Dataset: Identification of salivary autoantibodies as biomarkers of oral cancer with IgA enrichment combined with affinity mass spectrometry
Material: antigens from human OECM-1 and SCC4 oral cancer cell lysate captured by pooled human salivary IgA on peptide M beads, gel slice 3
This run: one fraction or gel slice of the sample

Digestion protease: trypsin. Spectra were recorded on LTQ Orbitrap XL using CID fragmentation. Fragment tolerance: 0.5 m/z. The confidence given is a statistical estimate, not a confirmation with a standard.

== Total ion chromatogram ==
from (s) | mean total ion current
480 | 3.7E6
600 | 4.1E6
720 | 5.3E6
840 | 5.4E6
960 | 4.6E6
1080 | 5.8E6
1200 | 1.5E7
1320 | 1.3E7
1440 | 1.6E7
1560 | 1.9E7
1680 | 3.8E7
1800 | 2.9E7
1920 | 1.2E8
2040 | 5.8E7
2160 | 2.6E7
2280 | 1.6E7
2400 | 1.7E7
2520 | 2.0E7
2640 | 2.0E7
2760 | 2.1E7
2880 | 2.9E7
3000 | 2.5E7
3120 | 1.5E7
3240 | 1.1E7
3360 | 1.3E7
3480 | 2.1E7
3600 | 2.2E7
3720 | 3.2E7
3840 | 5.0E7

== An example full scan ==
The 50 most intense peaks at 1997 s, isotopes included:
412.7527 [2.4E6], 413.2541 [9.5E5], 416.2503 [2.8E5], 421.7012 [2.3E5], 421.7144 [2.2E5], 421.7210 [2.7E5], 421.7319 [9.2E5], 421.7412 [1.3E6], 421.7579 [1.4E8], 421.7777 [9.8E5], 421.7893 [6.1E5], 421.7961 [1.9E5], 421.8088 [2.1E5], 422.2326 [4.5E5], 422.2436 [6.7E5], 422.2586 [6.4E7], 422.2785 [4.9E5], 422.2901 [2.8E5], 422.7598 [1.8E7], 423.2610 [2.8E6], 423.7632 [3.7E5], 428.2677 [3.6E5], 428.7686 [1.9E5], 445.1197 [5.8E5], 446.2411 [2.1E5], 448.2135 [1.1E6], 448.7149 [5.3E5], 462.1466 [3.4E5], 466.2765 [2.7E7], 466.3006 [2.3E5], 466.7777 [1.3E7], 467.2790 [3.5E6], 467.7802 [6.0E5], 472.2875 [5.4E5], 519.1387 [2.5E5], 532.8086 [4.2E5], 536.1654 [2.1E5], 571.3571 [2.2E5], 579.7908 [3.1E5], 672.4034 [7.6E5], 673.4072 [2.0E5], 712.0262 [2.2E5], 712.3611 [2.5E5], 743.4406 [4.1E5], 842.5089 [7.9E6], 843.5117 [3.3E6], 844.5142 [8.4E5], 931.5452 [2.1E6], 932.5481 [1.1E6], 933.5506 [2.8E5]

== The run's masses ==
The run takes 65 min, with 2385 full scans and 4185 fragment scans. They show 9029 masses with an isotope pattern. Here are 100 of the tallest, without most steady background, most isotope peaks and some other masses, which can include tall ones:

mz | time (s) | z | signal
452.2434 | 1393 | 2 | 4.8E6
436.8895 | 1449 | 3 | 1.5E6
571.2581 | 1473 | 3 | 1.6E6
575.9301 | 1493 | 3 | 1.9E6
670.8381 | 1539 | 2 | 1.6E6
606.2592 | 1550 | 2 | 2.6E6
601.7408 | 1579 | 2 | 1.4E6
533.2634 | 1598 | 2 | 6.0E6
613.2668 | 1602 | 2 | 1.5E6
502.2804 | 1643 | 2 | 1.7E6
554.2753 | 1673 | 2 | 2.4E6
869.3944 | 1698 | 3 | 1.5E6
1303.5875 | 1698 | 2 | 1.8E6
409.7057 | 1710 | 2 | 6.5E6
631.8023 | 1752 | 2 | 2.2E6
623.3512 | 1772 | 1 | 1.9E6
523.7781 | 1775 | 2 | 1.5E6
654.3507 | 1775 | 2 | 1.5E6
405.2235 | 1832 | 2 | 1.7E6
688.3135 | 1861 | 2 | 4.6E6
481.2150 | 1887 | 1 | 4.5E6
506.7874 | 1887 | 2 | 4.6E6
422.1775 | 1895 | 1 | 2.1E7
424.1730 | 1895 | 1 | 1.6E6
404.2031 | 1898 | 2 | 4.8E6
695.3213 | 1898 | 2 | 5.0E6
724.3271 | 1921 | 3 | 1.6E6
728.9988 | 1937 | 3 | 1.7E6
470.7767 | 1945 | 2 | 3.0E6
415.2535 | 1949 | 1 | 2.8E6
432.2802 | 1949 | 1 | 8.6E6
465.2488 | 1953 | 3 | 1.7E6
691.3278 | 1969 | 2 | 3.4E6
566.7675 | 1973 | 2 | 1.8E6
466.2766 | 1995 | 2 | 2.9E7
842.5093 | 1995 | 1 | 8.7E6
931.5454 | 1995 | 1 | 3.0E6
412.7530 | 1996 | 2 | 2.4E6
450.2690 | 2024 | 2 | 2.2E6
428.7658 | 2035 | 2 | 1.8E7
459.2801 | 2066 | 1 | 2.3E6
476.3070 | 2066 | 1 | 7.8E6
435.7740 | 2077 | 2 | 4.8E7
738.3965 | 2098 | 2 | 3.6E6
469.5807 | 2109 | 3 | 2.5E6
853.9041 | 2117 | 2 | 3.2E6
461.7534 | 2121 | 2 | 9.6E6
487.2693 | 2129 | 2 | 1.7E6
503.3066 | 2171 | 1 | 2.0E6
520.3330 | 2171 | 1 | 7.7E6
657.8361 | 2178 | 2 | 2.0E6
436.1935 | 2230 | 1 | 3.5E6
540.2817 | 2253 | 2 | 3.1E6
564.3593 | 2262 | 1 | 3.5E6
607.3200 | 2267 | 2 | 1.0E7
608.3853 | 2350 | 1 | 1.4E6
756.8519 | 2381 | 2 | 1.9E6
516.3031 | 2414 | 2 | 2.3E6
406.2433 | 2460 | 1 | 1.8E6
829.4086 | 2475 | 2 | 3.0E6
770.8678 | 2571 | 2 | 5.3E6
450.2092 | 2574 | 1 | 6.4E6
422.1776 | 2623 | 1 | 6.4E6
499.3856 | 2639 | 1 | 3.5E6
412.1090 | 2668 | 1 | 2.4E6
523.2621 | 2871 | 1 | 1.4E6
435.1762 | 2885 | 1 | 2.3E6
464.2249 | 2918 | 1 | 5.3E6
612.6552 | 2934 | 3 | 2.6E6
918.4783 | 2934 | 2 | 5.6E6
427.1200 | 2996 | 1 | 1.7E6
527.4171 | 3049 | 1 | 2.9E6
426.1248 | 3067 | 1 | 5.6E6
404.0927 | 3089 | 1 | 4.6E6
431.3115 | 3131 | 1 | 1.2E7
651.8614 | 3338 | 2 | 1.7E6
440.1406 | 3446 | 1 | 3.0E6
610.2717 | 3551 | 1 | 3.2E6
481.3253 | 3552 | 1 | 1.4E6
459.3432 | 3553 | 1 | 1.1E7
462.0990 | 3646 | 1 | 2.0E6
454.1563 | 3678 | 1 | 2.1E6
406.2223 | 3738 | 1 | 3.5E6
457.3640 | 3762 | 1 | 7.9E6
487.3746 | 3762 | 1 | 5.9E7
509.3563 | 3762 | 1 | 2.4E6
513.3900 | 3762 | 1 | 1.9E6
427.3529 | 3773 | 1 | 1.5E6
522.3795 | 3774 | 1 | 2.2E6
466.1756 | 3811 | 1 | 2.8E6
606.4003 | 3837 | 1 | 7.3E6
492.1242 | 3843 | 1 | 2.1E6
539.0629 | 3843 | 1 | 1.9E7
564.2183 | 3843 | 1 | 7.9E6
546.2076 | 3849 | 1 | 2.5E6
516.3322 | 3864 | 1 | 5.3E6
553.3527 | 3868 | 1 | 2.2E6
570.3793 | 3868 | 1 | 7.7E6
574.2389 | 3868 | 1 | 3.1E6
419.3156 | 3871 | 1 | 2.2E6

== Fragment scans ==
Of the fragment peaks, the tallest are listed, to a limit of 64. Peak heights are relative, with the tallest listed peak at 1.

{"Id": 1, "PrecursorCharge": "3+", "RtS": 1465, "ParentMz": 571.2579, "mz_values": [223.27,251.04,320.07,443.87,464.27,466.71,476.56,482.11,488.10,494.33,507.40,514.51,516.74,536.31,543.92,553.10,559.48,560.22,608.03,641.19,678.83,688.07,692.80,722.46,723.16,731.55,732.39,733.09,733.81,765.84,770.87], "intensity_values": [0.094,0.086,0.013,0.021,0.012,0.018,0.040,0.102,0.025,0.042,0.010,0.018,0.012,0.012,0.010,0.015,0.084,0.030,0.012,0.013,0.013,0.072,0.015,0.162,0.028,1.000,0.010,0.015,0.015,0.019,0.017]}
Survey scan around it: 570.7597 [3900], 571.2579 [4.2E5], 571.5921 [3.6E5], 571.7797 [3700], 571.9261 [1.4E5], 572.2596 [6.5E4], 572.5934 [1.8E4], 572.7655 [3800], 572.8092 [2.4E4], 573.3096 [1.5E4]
Peak assignments: 223.27 a2 | 251.04 b2 | 443.87 y8^2 | 482.11 b8^2 or y13-18^3 | 488.10 y13^3 | 494.33 y9^2 | 688.07 y12^2 | 722.46 y13-18^2 | 731.55 y13^2
Best hit: SYSC[Carbamidomethyl]QVTHEGSTVEK (99%)

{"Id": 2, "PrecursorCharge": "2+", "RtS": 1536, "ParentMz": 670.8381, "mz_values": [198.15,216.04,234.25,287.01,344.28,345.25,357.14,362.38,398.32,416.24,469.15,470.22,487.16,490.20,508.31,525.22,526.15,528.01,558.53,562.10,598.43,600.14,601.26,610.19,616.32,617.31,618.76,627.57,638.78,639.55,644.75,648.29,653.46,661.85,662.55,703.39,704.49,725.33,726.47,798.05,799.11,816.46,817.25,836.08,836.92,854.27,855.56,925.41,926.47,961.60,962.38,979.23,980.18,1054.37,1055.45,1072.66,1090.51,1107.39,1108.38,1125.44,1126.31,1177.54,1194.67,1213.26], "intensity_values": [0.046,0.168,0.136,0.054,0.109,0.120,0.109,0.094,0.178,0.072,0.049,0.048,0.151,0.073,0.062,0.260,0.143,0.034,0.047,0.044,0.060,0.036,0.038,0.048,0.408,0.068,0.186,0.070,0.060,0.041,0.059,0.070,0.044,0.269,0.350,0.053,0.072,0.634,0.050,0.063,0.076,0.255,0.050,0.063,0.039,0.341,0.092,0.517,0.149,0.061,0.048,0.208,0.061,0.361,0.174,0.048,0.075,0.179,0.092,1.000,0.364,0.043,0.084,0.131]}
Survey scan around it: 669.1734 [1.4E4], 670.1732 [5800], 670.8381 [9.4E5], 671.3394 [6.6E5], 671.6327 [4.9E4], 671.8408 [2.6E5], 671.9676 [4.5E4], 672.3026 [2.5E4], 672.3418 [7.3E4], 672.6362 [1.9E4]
Peak assignments: 198.15 b2-18 | 216.04 b2 | 234.25 y2 | 287.01 b3 | 398.32 b4-18 | 416.24 b4 | 469.15 b5-18 | 487.16 b5 | 525.22 y4 | 616.32 b6 | 617.31 b6+i | 661.85 p-18^2 | 703.39 b7 | 725.33 y6 | 726.47 y6+i | 816.46 b8 | 854.27 y7 | 925.41 y8 | 926.47 y8+i | 979.23 b9 | 980.18 b9+i | 1054.37 y9 | 1055.45 y9+i | 1090.51 b10-17 | 1107.39 b10 | 1108.38 b10+i | 1125.44 y10 | 1126.31 y10+i | 1177.54 b11-17 | 1194.67 b11
Best hit: SKAEAESLYQSK (99%)

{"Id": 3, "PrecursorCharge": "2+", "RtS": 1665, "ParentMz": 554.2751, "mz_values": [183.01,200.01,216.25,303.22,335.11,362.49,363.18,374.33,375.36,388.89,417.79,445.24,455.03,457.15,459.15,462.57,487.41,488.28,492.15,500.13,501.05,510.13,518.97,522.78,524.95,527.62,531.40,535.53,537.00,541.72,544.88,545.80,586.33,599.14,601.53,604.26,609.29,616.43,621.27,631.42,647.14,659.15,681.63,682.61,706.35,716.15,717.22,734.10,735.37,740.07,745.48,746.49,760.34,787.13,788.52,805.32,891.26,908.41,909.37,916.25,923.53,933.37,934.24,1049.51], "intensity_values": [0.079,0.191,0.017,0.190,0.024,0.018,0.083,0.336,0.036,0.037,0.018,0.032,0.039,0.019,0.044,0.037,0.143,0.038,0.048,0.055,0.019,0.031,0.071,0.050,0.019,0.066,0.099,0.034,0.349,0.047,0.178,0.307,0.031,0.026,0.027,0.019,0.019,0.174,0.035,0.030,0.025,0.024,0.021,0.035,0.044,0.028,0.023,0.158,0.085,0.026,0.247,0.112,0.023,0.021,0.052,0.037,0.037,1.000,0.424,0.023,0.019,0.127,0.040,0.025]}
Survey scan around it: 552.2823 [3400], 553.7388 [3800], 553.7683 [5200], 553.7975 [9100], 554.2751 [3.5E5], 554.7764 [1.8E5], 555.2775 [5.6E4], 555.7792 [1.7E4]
Peak assignments: 183.01 b2-17 | 200.01 b2 | 303.22 y2 | 335.11 a3 | 363.18 b3 | 374.33 y3 | 375.36 y3+i | 487.41 y4 | 488.28 y4+i | 492.15 b4 | 518.97 y8^2 | 604.26 b5-17 | 616.43 y5 | 621.27 b5 | 706.35 a6 | 734.10 b6 | 745.48 y6 | 746.49 y6+i | 805.32 b7 | 908.41 y7 | 909.37 y7+i | 933.37 b8 | 934.24 b8+i
Best hit: AQYEEIAQR (99%)

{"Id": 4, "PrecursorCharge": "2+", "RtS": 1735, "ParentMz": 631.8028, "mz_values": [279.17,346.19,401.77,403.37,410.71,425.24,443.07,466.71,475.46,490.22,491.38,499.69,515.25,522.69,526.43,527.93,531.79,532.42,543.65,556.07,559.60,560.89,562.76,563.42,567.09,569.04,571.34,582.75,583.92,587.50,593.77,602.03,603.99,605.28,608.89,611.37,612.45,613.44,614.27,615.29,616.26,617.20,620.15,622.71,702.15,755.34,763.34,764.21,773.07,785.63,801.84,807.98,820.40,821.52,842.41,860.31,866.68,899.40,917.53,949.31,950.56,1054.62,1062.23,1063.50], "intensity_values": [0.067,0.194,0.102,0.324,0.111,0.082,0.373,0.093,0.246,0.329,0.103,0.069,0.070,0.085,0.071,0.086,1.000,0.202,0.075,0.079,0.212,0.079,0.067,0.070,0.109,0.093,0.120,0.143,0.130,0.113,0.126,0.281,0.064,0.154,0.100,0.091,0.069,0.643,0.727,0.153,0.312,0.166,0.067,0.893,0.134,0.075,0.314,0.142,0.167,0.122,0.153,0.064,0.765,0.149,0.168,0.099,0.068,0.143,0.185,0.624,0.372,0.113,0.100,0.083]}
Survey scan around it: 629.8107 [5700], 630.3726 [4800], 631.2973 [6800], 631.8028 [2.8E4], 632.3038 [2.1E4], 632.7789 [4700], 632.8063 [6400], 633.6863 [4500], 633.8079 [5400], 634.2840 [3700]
Peak assignments: 346.19 y4 | 403.37 y5 | 410.71 y10^2 | 425.24 b4-18 | 443.07 b4 | 475.46 y11^2 | 490.22 y6 | 491.38 y6+i | 531.79 y12^2 | 611.37 b6-18 | 622.71 p-18^2 | 755.34 b8-18 | 763.34 y9 | 764.21 y9+i | 820.40 y10 | 821.52 y10+i | 842.41 b9-18 | 860.31 b9 | 899.40 b10-18 | 917.53 b10 | 949.31 y11
Best hit: SLLEGEGSSGGGGR (99%)

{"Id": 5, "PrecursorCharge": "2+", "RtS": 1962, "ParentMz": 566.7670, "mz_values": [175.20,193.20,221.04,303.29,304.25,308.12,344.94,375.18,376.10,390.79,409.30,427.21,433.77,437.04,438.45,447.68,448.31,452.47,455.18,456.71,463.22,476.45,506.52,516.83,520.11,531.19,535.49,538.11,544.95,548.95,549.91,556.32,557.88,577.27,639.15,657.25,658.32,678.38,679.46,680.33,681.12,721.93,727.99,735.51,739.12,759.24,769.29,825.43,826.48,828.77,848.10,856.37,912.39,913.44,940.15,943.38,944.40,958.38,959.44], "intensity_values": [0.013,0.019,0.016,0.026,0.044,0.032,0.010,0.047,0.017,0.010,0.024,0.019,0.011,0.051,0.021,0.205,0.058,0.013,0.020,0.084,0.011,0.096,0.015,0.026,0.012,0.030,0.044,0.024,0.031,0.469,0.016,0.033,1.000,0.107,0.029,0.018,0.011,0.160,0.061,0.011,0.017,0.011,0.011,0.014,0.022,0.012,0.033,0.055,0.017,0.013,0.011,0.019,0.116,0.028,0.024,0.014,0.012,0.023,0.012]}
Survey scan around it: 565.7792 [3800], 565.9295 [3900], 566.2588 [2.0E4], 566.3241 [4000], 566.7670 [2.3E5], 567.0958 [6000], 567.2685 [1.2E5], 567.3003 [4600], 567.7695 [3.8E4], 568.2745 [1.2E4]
Peak assignments: 304.25 y2 | 308.12 b3 | 375.18 y3 | 376.10 y3+i | 447.68 y8-18^2 | 456.71 y8^2 | 476.45 y4 | 556.32 b5 | 557.88 p-18^2 | 577.27 y5 | 678.38 y6 | 679.46 y6+i | 825.43 y7 | 826.48 y7+i | 912.39 y8 | 913.44 y8+i | 958.38 b9 | 959.44 b9+i
Best hit: GYSFTTTAER (99%)

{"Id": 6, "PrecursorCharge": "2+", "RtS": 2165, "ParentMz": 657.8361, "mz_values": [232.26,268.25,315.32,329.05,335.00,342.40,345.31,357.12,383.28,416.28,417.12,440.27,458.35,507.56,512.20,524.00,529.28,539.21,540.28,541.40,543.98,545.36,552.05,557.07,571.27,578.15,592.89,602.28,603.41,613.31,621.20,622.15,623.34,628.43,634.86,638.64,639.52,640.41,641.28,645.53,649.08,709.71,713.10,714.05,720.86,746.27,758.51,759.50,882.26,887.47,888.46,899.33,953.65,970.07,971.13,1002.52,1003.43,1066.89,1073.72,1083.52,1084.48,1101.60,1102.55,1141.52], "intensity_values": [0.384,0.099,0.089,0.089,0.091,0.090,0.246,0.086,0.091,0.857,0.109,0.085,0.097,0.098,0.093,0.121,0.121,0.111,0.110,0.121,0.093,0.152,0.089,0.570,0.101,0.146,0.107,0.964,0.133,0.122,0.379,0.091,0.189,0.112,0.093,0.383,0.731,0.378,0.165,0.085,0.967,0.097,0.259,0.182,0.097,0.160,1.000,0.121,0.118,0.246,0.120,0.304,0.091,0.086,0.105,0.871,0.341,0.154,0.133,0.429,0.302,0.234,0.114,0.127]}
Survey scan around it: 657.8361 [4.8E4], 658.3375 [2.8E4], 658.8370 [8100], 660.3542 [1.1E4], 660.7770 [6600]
Peak assignments: 232.26 y2 | 345.31 y3 | 416.28 y4 | 417.12 y4+i | 529.28 a5 | 539.21 b5-18 | 545.36 y5 | 557.07 b5 | 602.28 y6 | 603.41 y6+i | 649.08 p-18^2 | 758.51 y8 | 759.50 y8+i | 887.47 y9 | 888.46 y9+i | 899.33 b9 | 1002.52 y10 | 1003.43 y10+i | 1083.52 b11 | 1084.48 b11+i | 1101.60 y11 | 1102.55 y11+i
Best hit: VNVDEVGGEALGR (99%)

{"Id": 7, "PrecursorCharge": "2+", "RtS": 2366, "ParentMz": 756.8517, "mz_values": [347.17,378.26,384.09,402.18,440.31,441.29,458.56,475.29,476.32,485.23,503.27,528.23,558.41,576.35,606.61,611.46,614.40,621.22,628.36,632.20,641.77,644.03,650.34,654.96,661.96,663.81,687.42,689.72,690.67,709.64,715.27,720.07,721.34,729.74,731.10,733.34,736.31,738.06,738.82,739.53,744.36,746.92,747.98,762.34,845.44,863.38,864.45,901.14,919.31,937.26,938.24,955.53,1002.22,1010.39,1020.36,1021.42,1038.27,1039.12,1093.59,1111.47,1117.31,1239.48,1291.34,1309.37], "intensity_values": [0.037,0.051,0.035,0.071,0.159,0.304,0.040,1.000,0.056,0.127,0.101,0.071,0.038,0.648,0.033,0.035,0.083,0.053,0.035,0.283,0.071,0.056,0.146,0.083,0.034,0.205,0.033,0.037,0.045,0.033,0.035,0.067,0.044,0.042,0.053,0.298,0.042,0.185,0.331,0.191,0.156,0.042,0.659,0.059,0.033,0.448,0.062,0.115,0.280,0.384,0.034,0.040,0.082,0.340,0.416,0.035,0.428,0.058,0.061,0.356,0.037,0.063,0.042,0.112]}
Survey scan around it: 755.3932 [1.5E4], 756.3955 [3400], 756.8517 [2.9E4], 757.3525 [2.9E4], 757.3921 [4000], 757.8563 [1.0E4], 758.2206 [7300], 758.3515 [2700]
Peak assignments: 378.26 y4 | 384.09 b5-18 | 402.18 b5 | 475.29 y5 | 476.32 y5+i | 485.23 b6-18 | 503.27 b6 | 576.35 y6 | 632.20 b7-18 | 650.34 b7 | 654.96 y13-18^2 | 663.81 y13^2 | 733.34 b8-18 | 744.36 y7-18 | 747.98 p-18^2 | 762.34 y7 | 845.44 y8-18 | 863.38 y8 | 864.45 y8+i | 919.31 b9-18 | 937.26 b9 | 938.24 b9+i | 1010.39 y9 | 1020.36 b10-18 | 1021.42 b10-18+i | 1038.27 b10 | 1039.12 b10+i | 1093.59 y10-18 | 1111.47 y10 | 1117.31 b11-18 | 1239.48 y12 | 1309.37 b13
Best hit: DASGATFTWTPSSGK (99%)

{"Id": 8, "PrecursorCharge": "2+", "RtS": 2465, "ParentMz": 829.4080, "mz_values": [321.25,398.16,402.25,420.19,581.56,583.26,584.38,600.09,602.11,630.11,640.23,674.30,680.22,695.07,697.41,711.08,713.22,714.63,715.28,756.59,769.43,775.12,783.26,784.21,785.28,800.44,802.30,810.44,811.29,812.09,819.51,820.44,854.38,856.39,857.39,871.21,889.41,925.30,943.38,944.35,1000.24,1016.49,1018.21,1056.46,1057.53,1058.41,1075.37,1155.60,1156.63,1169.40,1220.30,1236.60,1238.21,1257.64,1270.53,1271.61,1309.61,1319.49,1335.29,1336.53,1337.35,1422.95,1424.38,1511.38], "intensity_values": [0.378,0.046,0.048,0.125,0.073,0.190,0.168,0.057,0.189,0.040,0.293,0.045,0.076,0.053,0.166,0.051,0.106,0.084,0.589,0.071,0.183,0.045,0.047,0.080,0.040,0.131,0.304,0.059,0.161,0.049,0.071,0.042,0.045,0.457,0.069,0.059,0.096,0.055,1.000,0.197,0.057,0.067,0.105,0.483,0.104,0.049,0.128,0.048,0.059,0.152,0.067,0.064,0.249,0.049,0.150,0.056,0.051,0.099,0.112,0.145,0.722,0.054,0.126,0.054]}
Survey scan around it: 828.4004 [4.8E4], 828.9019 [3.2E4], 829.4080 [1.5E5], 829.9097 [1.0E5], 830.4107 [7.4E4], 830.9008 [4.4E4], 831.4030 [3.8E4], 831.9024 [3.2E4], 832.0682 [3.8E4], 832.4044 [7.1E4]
Peak assignments: 321.25 y3 | 420.19 y4 | 583.26 y5 | 602.11 b6 | 640.23 y6 | 697.41 b7-18 | 715.28 b7 | 769.43 y7 | 784.21 b8-18 | 785.28 b8-18+i | 802.30 b8 | 856.39 y8 | 857.39 y8+i | 889.41 b9 | 925.30 y9-18 | 943.38 y9 | 944.35 y9+i | 1056.46 y10 | 1057.53 y10+i | 1075.37 b11 | 1169.40 y11 | 1270.53 y12 | 1271.61 y12+i | 1309.61 a13 | 1319.49 b13-18 | 1337.35 b13
Best hit: GGC[Carbamidomethyl]ITLISSEGYVSSK (99%)

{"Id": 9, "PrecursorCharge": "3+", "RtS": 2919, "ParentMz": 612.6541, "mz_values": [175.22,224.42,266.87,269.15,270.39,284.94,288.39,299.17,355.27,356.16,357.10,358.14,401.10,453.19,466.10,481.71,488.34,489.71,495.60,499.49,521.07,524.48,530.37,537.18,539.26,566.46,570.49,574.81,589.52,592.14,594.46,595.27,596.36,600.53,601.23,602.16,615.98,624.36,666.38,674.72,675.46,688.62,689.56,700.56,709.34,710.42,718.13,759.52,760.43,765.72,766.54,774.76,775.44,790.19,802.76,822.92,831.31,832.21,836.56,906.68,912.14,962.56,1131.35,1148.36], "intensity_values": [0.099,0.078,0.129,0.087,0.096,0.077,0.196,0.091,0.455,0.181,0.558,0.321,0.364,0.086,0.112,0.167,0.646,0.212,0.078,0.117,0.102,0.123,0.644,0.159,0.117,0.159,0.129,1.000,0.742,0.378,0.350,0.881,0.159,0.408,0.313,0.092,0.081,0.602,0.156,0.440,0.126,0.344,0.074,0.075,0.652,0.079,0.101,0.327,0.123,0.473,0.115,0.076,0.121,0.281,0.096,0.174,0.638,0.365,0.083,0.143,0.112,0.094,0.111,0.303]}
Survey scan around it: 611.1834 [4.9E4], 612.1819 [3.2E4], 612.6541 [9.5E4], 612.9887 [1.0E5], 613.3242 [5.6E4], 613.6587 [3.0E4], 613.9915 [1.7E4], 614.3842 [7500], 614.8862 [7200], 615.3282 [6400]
Peak assignments: 175.22 y1 | 288.39 y2 | 355.27 b3 | 401.10 y3 | 466.10 b9^2 | 488.34 y4 | 495.60 y9-18^2 | 530.37 b10-18^2 | 539.26 b10^2 | 570.49 b5 | 574.81 b11^2 | 589.52 y5 | 624.36 b12^2 | 674.72 b13^2 | 688.62 y6 | 689.56 y6+i | 700.56 a7 | 759.52 y7 | 760.43 y7+i | 774.76 b15^2 | 790.19 y15^2 | 831.31 b16^2 | 906.68 y8
Best hit: QEPSQGTTTFAVTSILR (99%)

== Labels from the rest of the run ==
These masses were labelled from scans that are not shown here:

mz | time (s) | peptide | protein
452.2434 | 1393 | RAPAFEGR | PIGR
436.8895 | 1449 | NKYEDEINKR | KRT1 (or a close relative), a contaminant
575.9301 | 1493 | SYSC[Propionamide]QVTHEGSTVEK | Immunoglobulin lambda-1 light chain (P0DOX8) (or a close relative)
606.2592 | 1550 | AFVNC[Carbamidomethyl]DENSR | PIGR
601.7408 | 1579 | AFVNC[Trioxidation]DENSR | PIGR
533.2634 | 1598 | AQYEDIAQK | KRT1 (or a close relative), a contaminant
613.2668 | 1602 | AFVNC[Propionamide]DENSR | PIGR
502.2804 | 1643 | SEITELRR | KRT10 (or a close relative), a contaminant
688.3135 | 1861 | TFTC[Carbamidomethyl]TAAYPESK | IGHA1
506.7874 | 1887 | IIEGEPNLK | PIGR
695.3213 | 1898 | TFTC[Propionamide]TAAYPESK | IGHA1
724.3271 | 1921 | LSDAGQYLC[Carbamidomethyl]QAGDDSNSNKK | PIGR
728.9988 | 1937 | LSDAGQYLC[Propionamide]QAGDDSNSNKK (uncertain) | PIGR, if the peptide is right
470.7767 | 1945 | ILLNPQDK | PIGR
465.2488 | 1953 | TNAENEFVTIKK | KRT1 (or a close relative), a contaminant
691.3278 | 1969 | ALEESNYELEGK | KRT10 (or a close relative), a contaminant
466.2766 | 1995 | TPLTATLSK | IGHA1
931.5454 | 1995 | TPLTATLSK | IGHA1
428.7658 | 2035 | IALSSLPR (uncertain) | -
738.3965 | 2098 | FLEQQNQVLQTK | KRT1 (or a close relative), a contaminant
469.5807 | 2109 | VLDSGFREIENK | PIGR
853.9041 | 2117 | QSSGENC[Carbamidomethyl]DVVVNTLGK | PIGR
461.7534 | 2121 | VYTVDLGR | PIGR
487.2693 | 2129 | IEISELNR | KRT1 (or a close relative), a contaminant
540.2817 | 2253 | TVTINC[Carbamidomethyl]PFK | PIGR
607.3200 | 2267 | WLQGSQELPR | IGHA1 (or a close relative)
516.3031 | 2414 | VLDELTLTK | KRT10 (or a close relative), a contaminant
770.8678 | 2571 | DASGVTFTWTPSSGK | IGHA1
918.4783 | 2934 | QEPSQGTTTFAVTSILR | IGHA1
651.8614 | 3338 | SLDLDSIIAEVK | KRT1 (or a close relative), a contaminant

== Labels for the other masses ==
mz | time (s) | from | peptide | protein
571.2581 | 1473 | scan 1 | SYSC[Carbamidomethyl]QVTHEGSTVEK | Immunoglobulin lambda-1 light chain (P0DOX8) (or a close relative)
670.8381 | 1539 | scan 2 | SKAEAESLYQSK | KRT1 (or a close relative), a contaminant
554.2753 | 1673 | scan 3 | AQYEEIAQR | KRT2 (or a close relative), a contaminant
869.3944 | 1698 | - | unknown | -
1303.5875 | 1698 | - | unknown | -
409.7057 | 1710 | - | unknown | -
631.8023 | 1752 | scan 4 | SLLEGEGSSGGGGR | KRT10 (or a close relative), a contaminant
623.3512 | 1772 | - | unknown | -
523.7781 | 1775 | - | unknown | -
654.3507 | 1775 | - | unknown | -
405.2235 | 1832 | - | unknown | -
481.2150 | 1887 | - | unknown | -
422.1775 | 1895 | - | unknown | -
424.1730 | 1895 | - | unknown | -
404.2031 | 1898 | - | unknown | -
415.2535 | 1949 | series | probably an ethoxylated polymer, one of a series with steps of C2H4O | -
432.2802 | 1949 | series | probably an ethoxylated polymer, one of a series with steps of C2H4O | -
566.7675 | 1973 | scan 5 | GYSFTTTAER | ACTG1 (or a close relative)
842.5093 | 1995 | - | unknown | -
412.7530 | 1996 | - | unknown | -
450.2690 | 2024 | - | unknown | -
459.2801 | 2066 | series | probably an ethoxylated polymer, one of a series with steps of C2H4O | -
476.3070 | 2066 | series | probably an ethoxylated polymer, one of a series with steps of C2H4O | -
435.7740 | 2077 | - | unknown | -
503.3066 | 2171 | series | probably an ethoxylated polymer, one of a series with steps of C2H4O | -
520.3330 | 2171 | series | probably an ethoxylated polymer, one of a series with steps of C2H4O | -
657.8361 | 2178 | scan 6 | VNVDEVGGEALGR | HBB (or a close relative)
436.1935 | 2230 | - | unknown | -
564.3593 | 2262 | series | probably an ethoxylated polymer, one of a series with steps of C2H4O | -
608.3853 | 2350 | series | probably an ethoxylated polymer, one of a series with steps of C2H4O | -
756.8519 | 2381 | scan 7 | DASGATFTWTPSSGK | Immunoglobulin alpha-2 heavy chain (P0DOX2) (or a close relative)
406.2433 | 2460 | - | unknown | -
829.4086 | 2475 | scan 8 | GGC[Carbamidomethyl]ITLISSEGYVSSK | PIGR
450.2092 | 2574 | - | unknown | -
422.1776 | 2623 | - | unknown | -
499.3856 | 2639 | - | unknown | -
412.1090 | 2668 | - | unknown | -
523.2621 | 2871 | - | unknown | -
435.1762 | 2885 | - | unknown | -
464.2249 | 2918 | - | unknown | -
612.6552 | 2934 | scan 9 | QEPSQGTTTFAVTSILR | IGHA1
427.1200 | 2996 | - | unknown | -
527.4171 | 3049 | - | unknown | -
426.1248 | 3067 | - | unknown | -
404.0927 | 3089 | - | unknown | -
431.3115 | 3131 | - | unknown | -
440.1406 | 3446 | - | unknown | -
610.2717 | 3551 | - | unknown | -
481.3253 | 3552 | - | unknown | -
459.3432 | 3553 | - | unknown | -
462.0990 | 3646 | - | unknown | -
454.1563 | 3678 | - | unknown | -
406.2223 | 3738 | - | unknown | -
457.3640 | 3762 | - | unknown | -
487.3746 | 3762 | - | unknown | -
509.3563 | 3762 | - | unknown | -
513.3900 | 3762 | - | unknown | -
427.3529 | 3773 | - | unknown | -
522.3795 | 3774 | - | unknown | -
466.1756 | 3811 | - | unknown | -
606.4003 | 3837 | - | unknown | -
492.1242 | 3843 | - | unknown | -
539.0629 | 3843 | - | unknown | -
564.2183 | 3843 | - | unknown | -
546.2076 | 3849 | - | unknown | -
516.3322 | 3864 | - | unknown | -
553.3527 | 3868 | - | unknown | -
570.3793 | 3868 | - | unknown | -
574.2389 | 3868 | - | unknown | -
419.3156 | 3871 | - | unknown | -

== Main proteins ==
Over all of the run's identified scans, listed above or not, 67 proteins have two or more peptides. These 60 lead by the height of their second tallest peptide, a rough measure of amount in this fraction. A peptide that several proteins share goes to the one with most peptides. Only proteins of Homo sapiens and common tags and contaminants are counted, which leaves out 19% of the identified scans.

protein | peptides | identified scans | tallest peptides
Trypsin (P00761, Sus scrofa), a common contaminant | 8 | 92 | 1.4E8 4.3E7 2.3E6
Immunoglobulin heavy constant alpha 1 (IGHA1, P01876) | 15 | 136 | 2.9E7 2.2E7 1.0E7
Keratin, type II cytoskeletal 1 (KRT1, P04264), a common contaminant | 38 | 122 | 6.0E6 5.3E6 3.6E6
Polymeric immunoglobulin receptor (PIGR, P01833) | 34 | 165 | 9.6E6 4.8E6 4.6E6
Keratin, type I cytoskeletal 10 (KRT10, P13645), a common contaminant | 29 | 98 | 3.8E6 3.4E6 2.4E6
Keratin, type II cytoskeletal 2 epidermal (KRT2, P35908), a common contaminant | 28 | 68 | 2.4E6 1.4E6 6.3E5
Actin, cytoplasmic 2 (ACTG1, P63261) (or a close relative) | 14 | 36 | 1.8E6 1.3E6 1.1E6
Keratin, type I cytoskeletal 9 (KRT9, P35527), a common contaminant | 18 | 45 | 1.3E6 1.2E6 7.4E5
Immunoglobulin alpha-2 heavy chain (P0DOX2) | 8 | 21 | 1.9E6 1.1E6 6.9E5
Hemoglobin subunit beta (HBB, P68871) | 9 | 23 | 2.0E6 7.4E5 5.7E5
Immunoglobulin lambda-1 light chain (P0DOX8) (or a close relative) | 6 | 22 | 1.9E6 5.5E5 1.5E5
Hemoglobin subunit alpha (HBA1, P69905) | 6 | 12 | 8.2E5 4.6E5 3.3E5
Immunoglobulin kappa light chain (P0DOX7) (or a close relative) | 6 | 26 | 3.7E5 3.7E5 2.6E5
Keratin, type II cytoskeletal 5 (KRT5, P13647), a common contaminant | 10 | 19 | 4.4E5 3.3E5 3.0E5
Neutrophil defensin 3 (DEFA3, P59666) (or a close relative) | 3 | 6 | 3.9E5 3.2E5 6.3E4
Albumin (ALB, P02768) | 18 | 34 | 5.0E5 2.9E5 2.1E5
Keratin, type I cytoskeletal 14 (KRT14, P02533), a common contaminant | 15 | 27 | 3.5E5 2.7E5 1.7E5
Immunoglobulin lambda constant 2 (IGLC2, P0DOY2) (or a close relative) | 2 | 14 | 4.4E6 2.0E5
Protein AMBP (AMBP, P02760) | 6 | 18 | 6.3E5 1.7E5 4.6E4
Glycogen phosphorylase, liver form (PYGL, P06737) | 16 | 28 | 2.9E5 1.5E5 1.4E5
Immunoglobulin gamma-1 heavy chain (P0DOX5) (or a close relative) | 3 | 5 | 3.3E5 1.5E5 1.8E4
Complement C3 (C3, P01024) | 14 | 26 | 1.6E5 1.4E5 1.2E5
Keratin, type II cytoskeletal 6A (KRT6A, P02538), a common contaminant | 7 | 9 | 1.3E5 1.1E5 9.8E4
Kappa-casein (CSN3, P02668, Bos taurus), a common contaminant | 3 | 9 | 4.1E5 1.1E5 4.6E4
L-lactate dehydrogenase A chain (LDHA, P00338) | 3 | 6 | 1.8E5 1.1E5 7.7E4
Hexokinase-3 (HK3, P52790) | 6 | 11 | 1.0E5 9.9E4 7.3E4
Complement C4-A (C4A, P0C0L4) (or a close relative) | 2 | 3 | 1.3E5 9.1E4
Pyruvate kinase PKM (PKM, P14618) | 8 | 14 | 1.6E5 8.5E4 7.2E4
Alpha-S1-casein (CSN1S1, P02662, Bos taurus), a common contaminant | 4 | 12 | 7.5E5 8.4E4 7.4E4
Immunoglobulin heavy variable 3-7 (IGHV3-7, P01780) | 3 | 8 | 1.6E5 8.4E4 3.6E4
Immunoglobulin heavy variable 3-30-3 (IGHV3-30-3, P0DP02) (or a close relative) | 2 | 6 | 2.3E5 8.4E4
Keratin, type I cytoskeletal 16 (KRT16, P08779), a common contaminant | 2 | 4 | 8.3E4 7.3E4
Hornerin (HRNR, Q86YZ3), a common contaminant | 4 | 11 | 1.4E5 7.0E4 1.4E4
Fibrinogen gamma chain (FGG, P02679) | 4 | 7 | 8.0E4 7.0E4 3.8E4
Plasminogen (PLG, P00747) | 4 | 5 | 7.8E4 6.9E4 5.3E4
Beta-lactoglobulin (LGB, P02754, Bos taurus), a common contaminant | 3 | 8 | 2.6E5 6.7E4 6.5E4
Immunoglobulin J chain (JCHAIN, P01591) | 2 | 7 | 7.0E5 6.7E4
Alpha-1-antitrypsin (SERPINA1, P01009) | 3 | 5 | 9.7E4 6.4E4 3.3E4
Alpha-actinin-1 (ACTN1, P12814) | 5 | 7 | 7.4E4 6.3E4 4.3E4
6-phosphogluconate dehydrogenase, decarboxylating (PGD, P52209) | 4 | 6 | 1.2E5 6.1E4 5.6E4
Immunoglobulin heavy variable 4-34 (IGHV4-34, P06331) (or a close relative) | 3 | 6 | 2.2E5 5.9E4 2.0E4
Mucin-5B (MUC5B, Q9HC84) | 3 | 5 | 5.8E4 5.6E4 1.2E4
Immunoglobulin kappa variable 3-20 (IGKV3-20, P01619) | 2 | 4 | 1.3E5 5.2E4
BPI fold-containing family B member 1 (BPIFB1, Q8TDL5) | 3 | 4 | 6.5E4 4.9E4 2.2E4
Apolipoprotein A-I (APOA1, P02647) | 2 | 3 | 6.4E4 4.9E4
Heat shock protein HSP 90-alpha (HSP90AA1, P07900) | 4 | 6 | 5.8E4 4.7E4 3.9E4
Filamin-A (FLNA, P21333) | 3 | 6 | 4.6E4 4.5E4 2.4E4
Alpha-S2-casein (CSN1S2, P02663, Bos taurus), a common contaminant | 4 | 8 | 1.2E5 4.4E4 4.0E4
BPI fold-containing family A member 2 (BPIFA2, Q96DR5) | 2 | 3 | 4.6E4 4.1E4
Protein S100-A8 (S100A8, P05109) | 2 | 2 | 4.7E4 4.1E4
Alpha-2-macroglobulin (A2M, P01023) | 5 | 8 | 4.8E4 3.7E4 3.0E4
Glyceraldehyde-3-phosphate dehydrogenase (GAPDH, P04406) | 4 | 7 | 1.5E5 3.6E4 3.4E4
Leukotriene A-4 hydrolase (LTA4H, P09960) | 4 | 7 | 4.9E4 3.4E4 3.0E4
Immunoglobulin heavy constant mu (IGHM, P01871) (or a close relative) | 2 | 4 | 6.9E4 3.4E4
BPI fold-containing family B member 2 (BPIFB2, Q8N4F0) | 2 | 4 | 1.2E5 3.4E4
Albumin (ALB, P02769, Bos taurus), a common contaminant | 3 | 5 | 4.7E4 3.0E4 1.7E4
Immunoglobulin kappa variable 3D-20 (IGKV3D-20, A0A0C4DH25) | 2 | 3 | 3.5E4 3.0E4
Coronin-1A (CORO1A, P31146) | 2 | 4 | 2.7E4 2.5E4
Transketolase (TKT, P29401) | 2 | 4 | 4.7E4 2.4E4
Galectin-3-binding protein (LGALS3BP, Q08380) | 2 | 2 | 3.1E4 2.4E4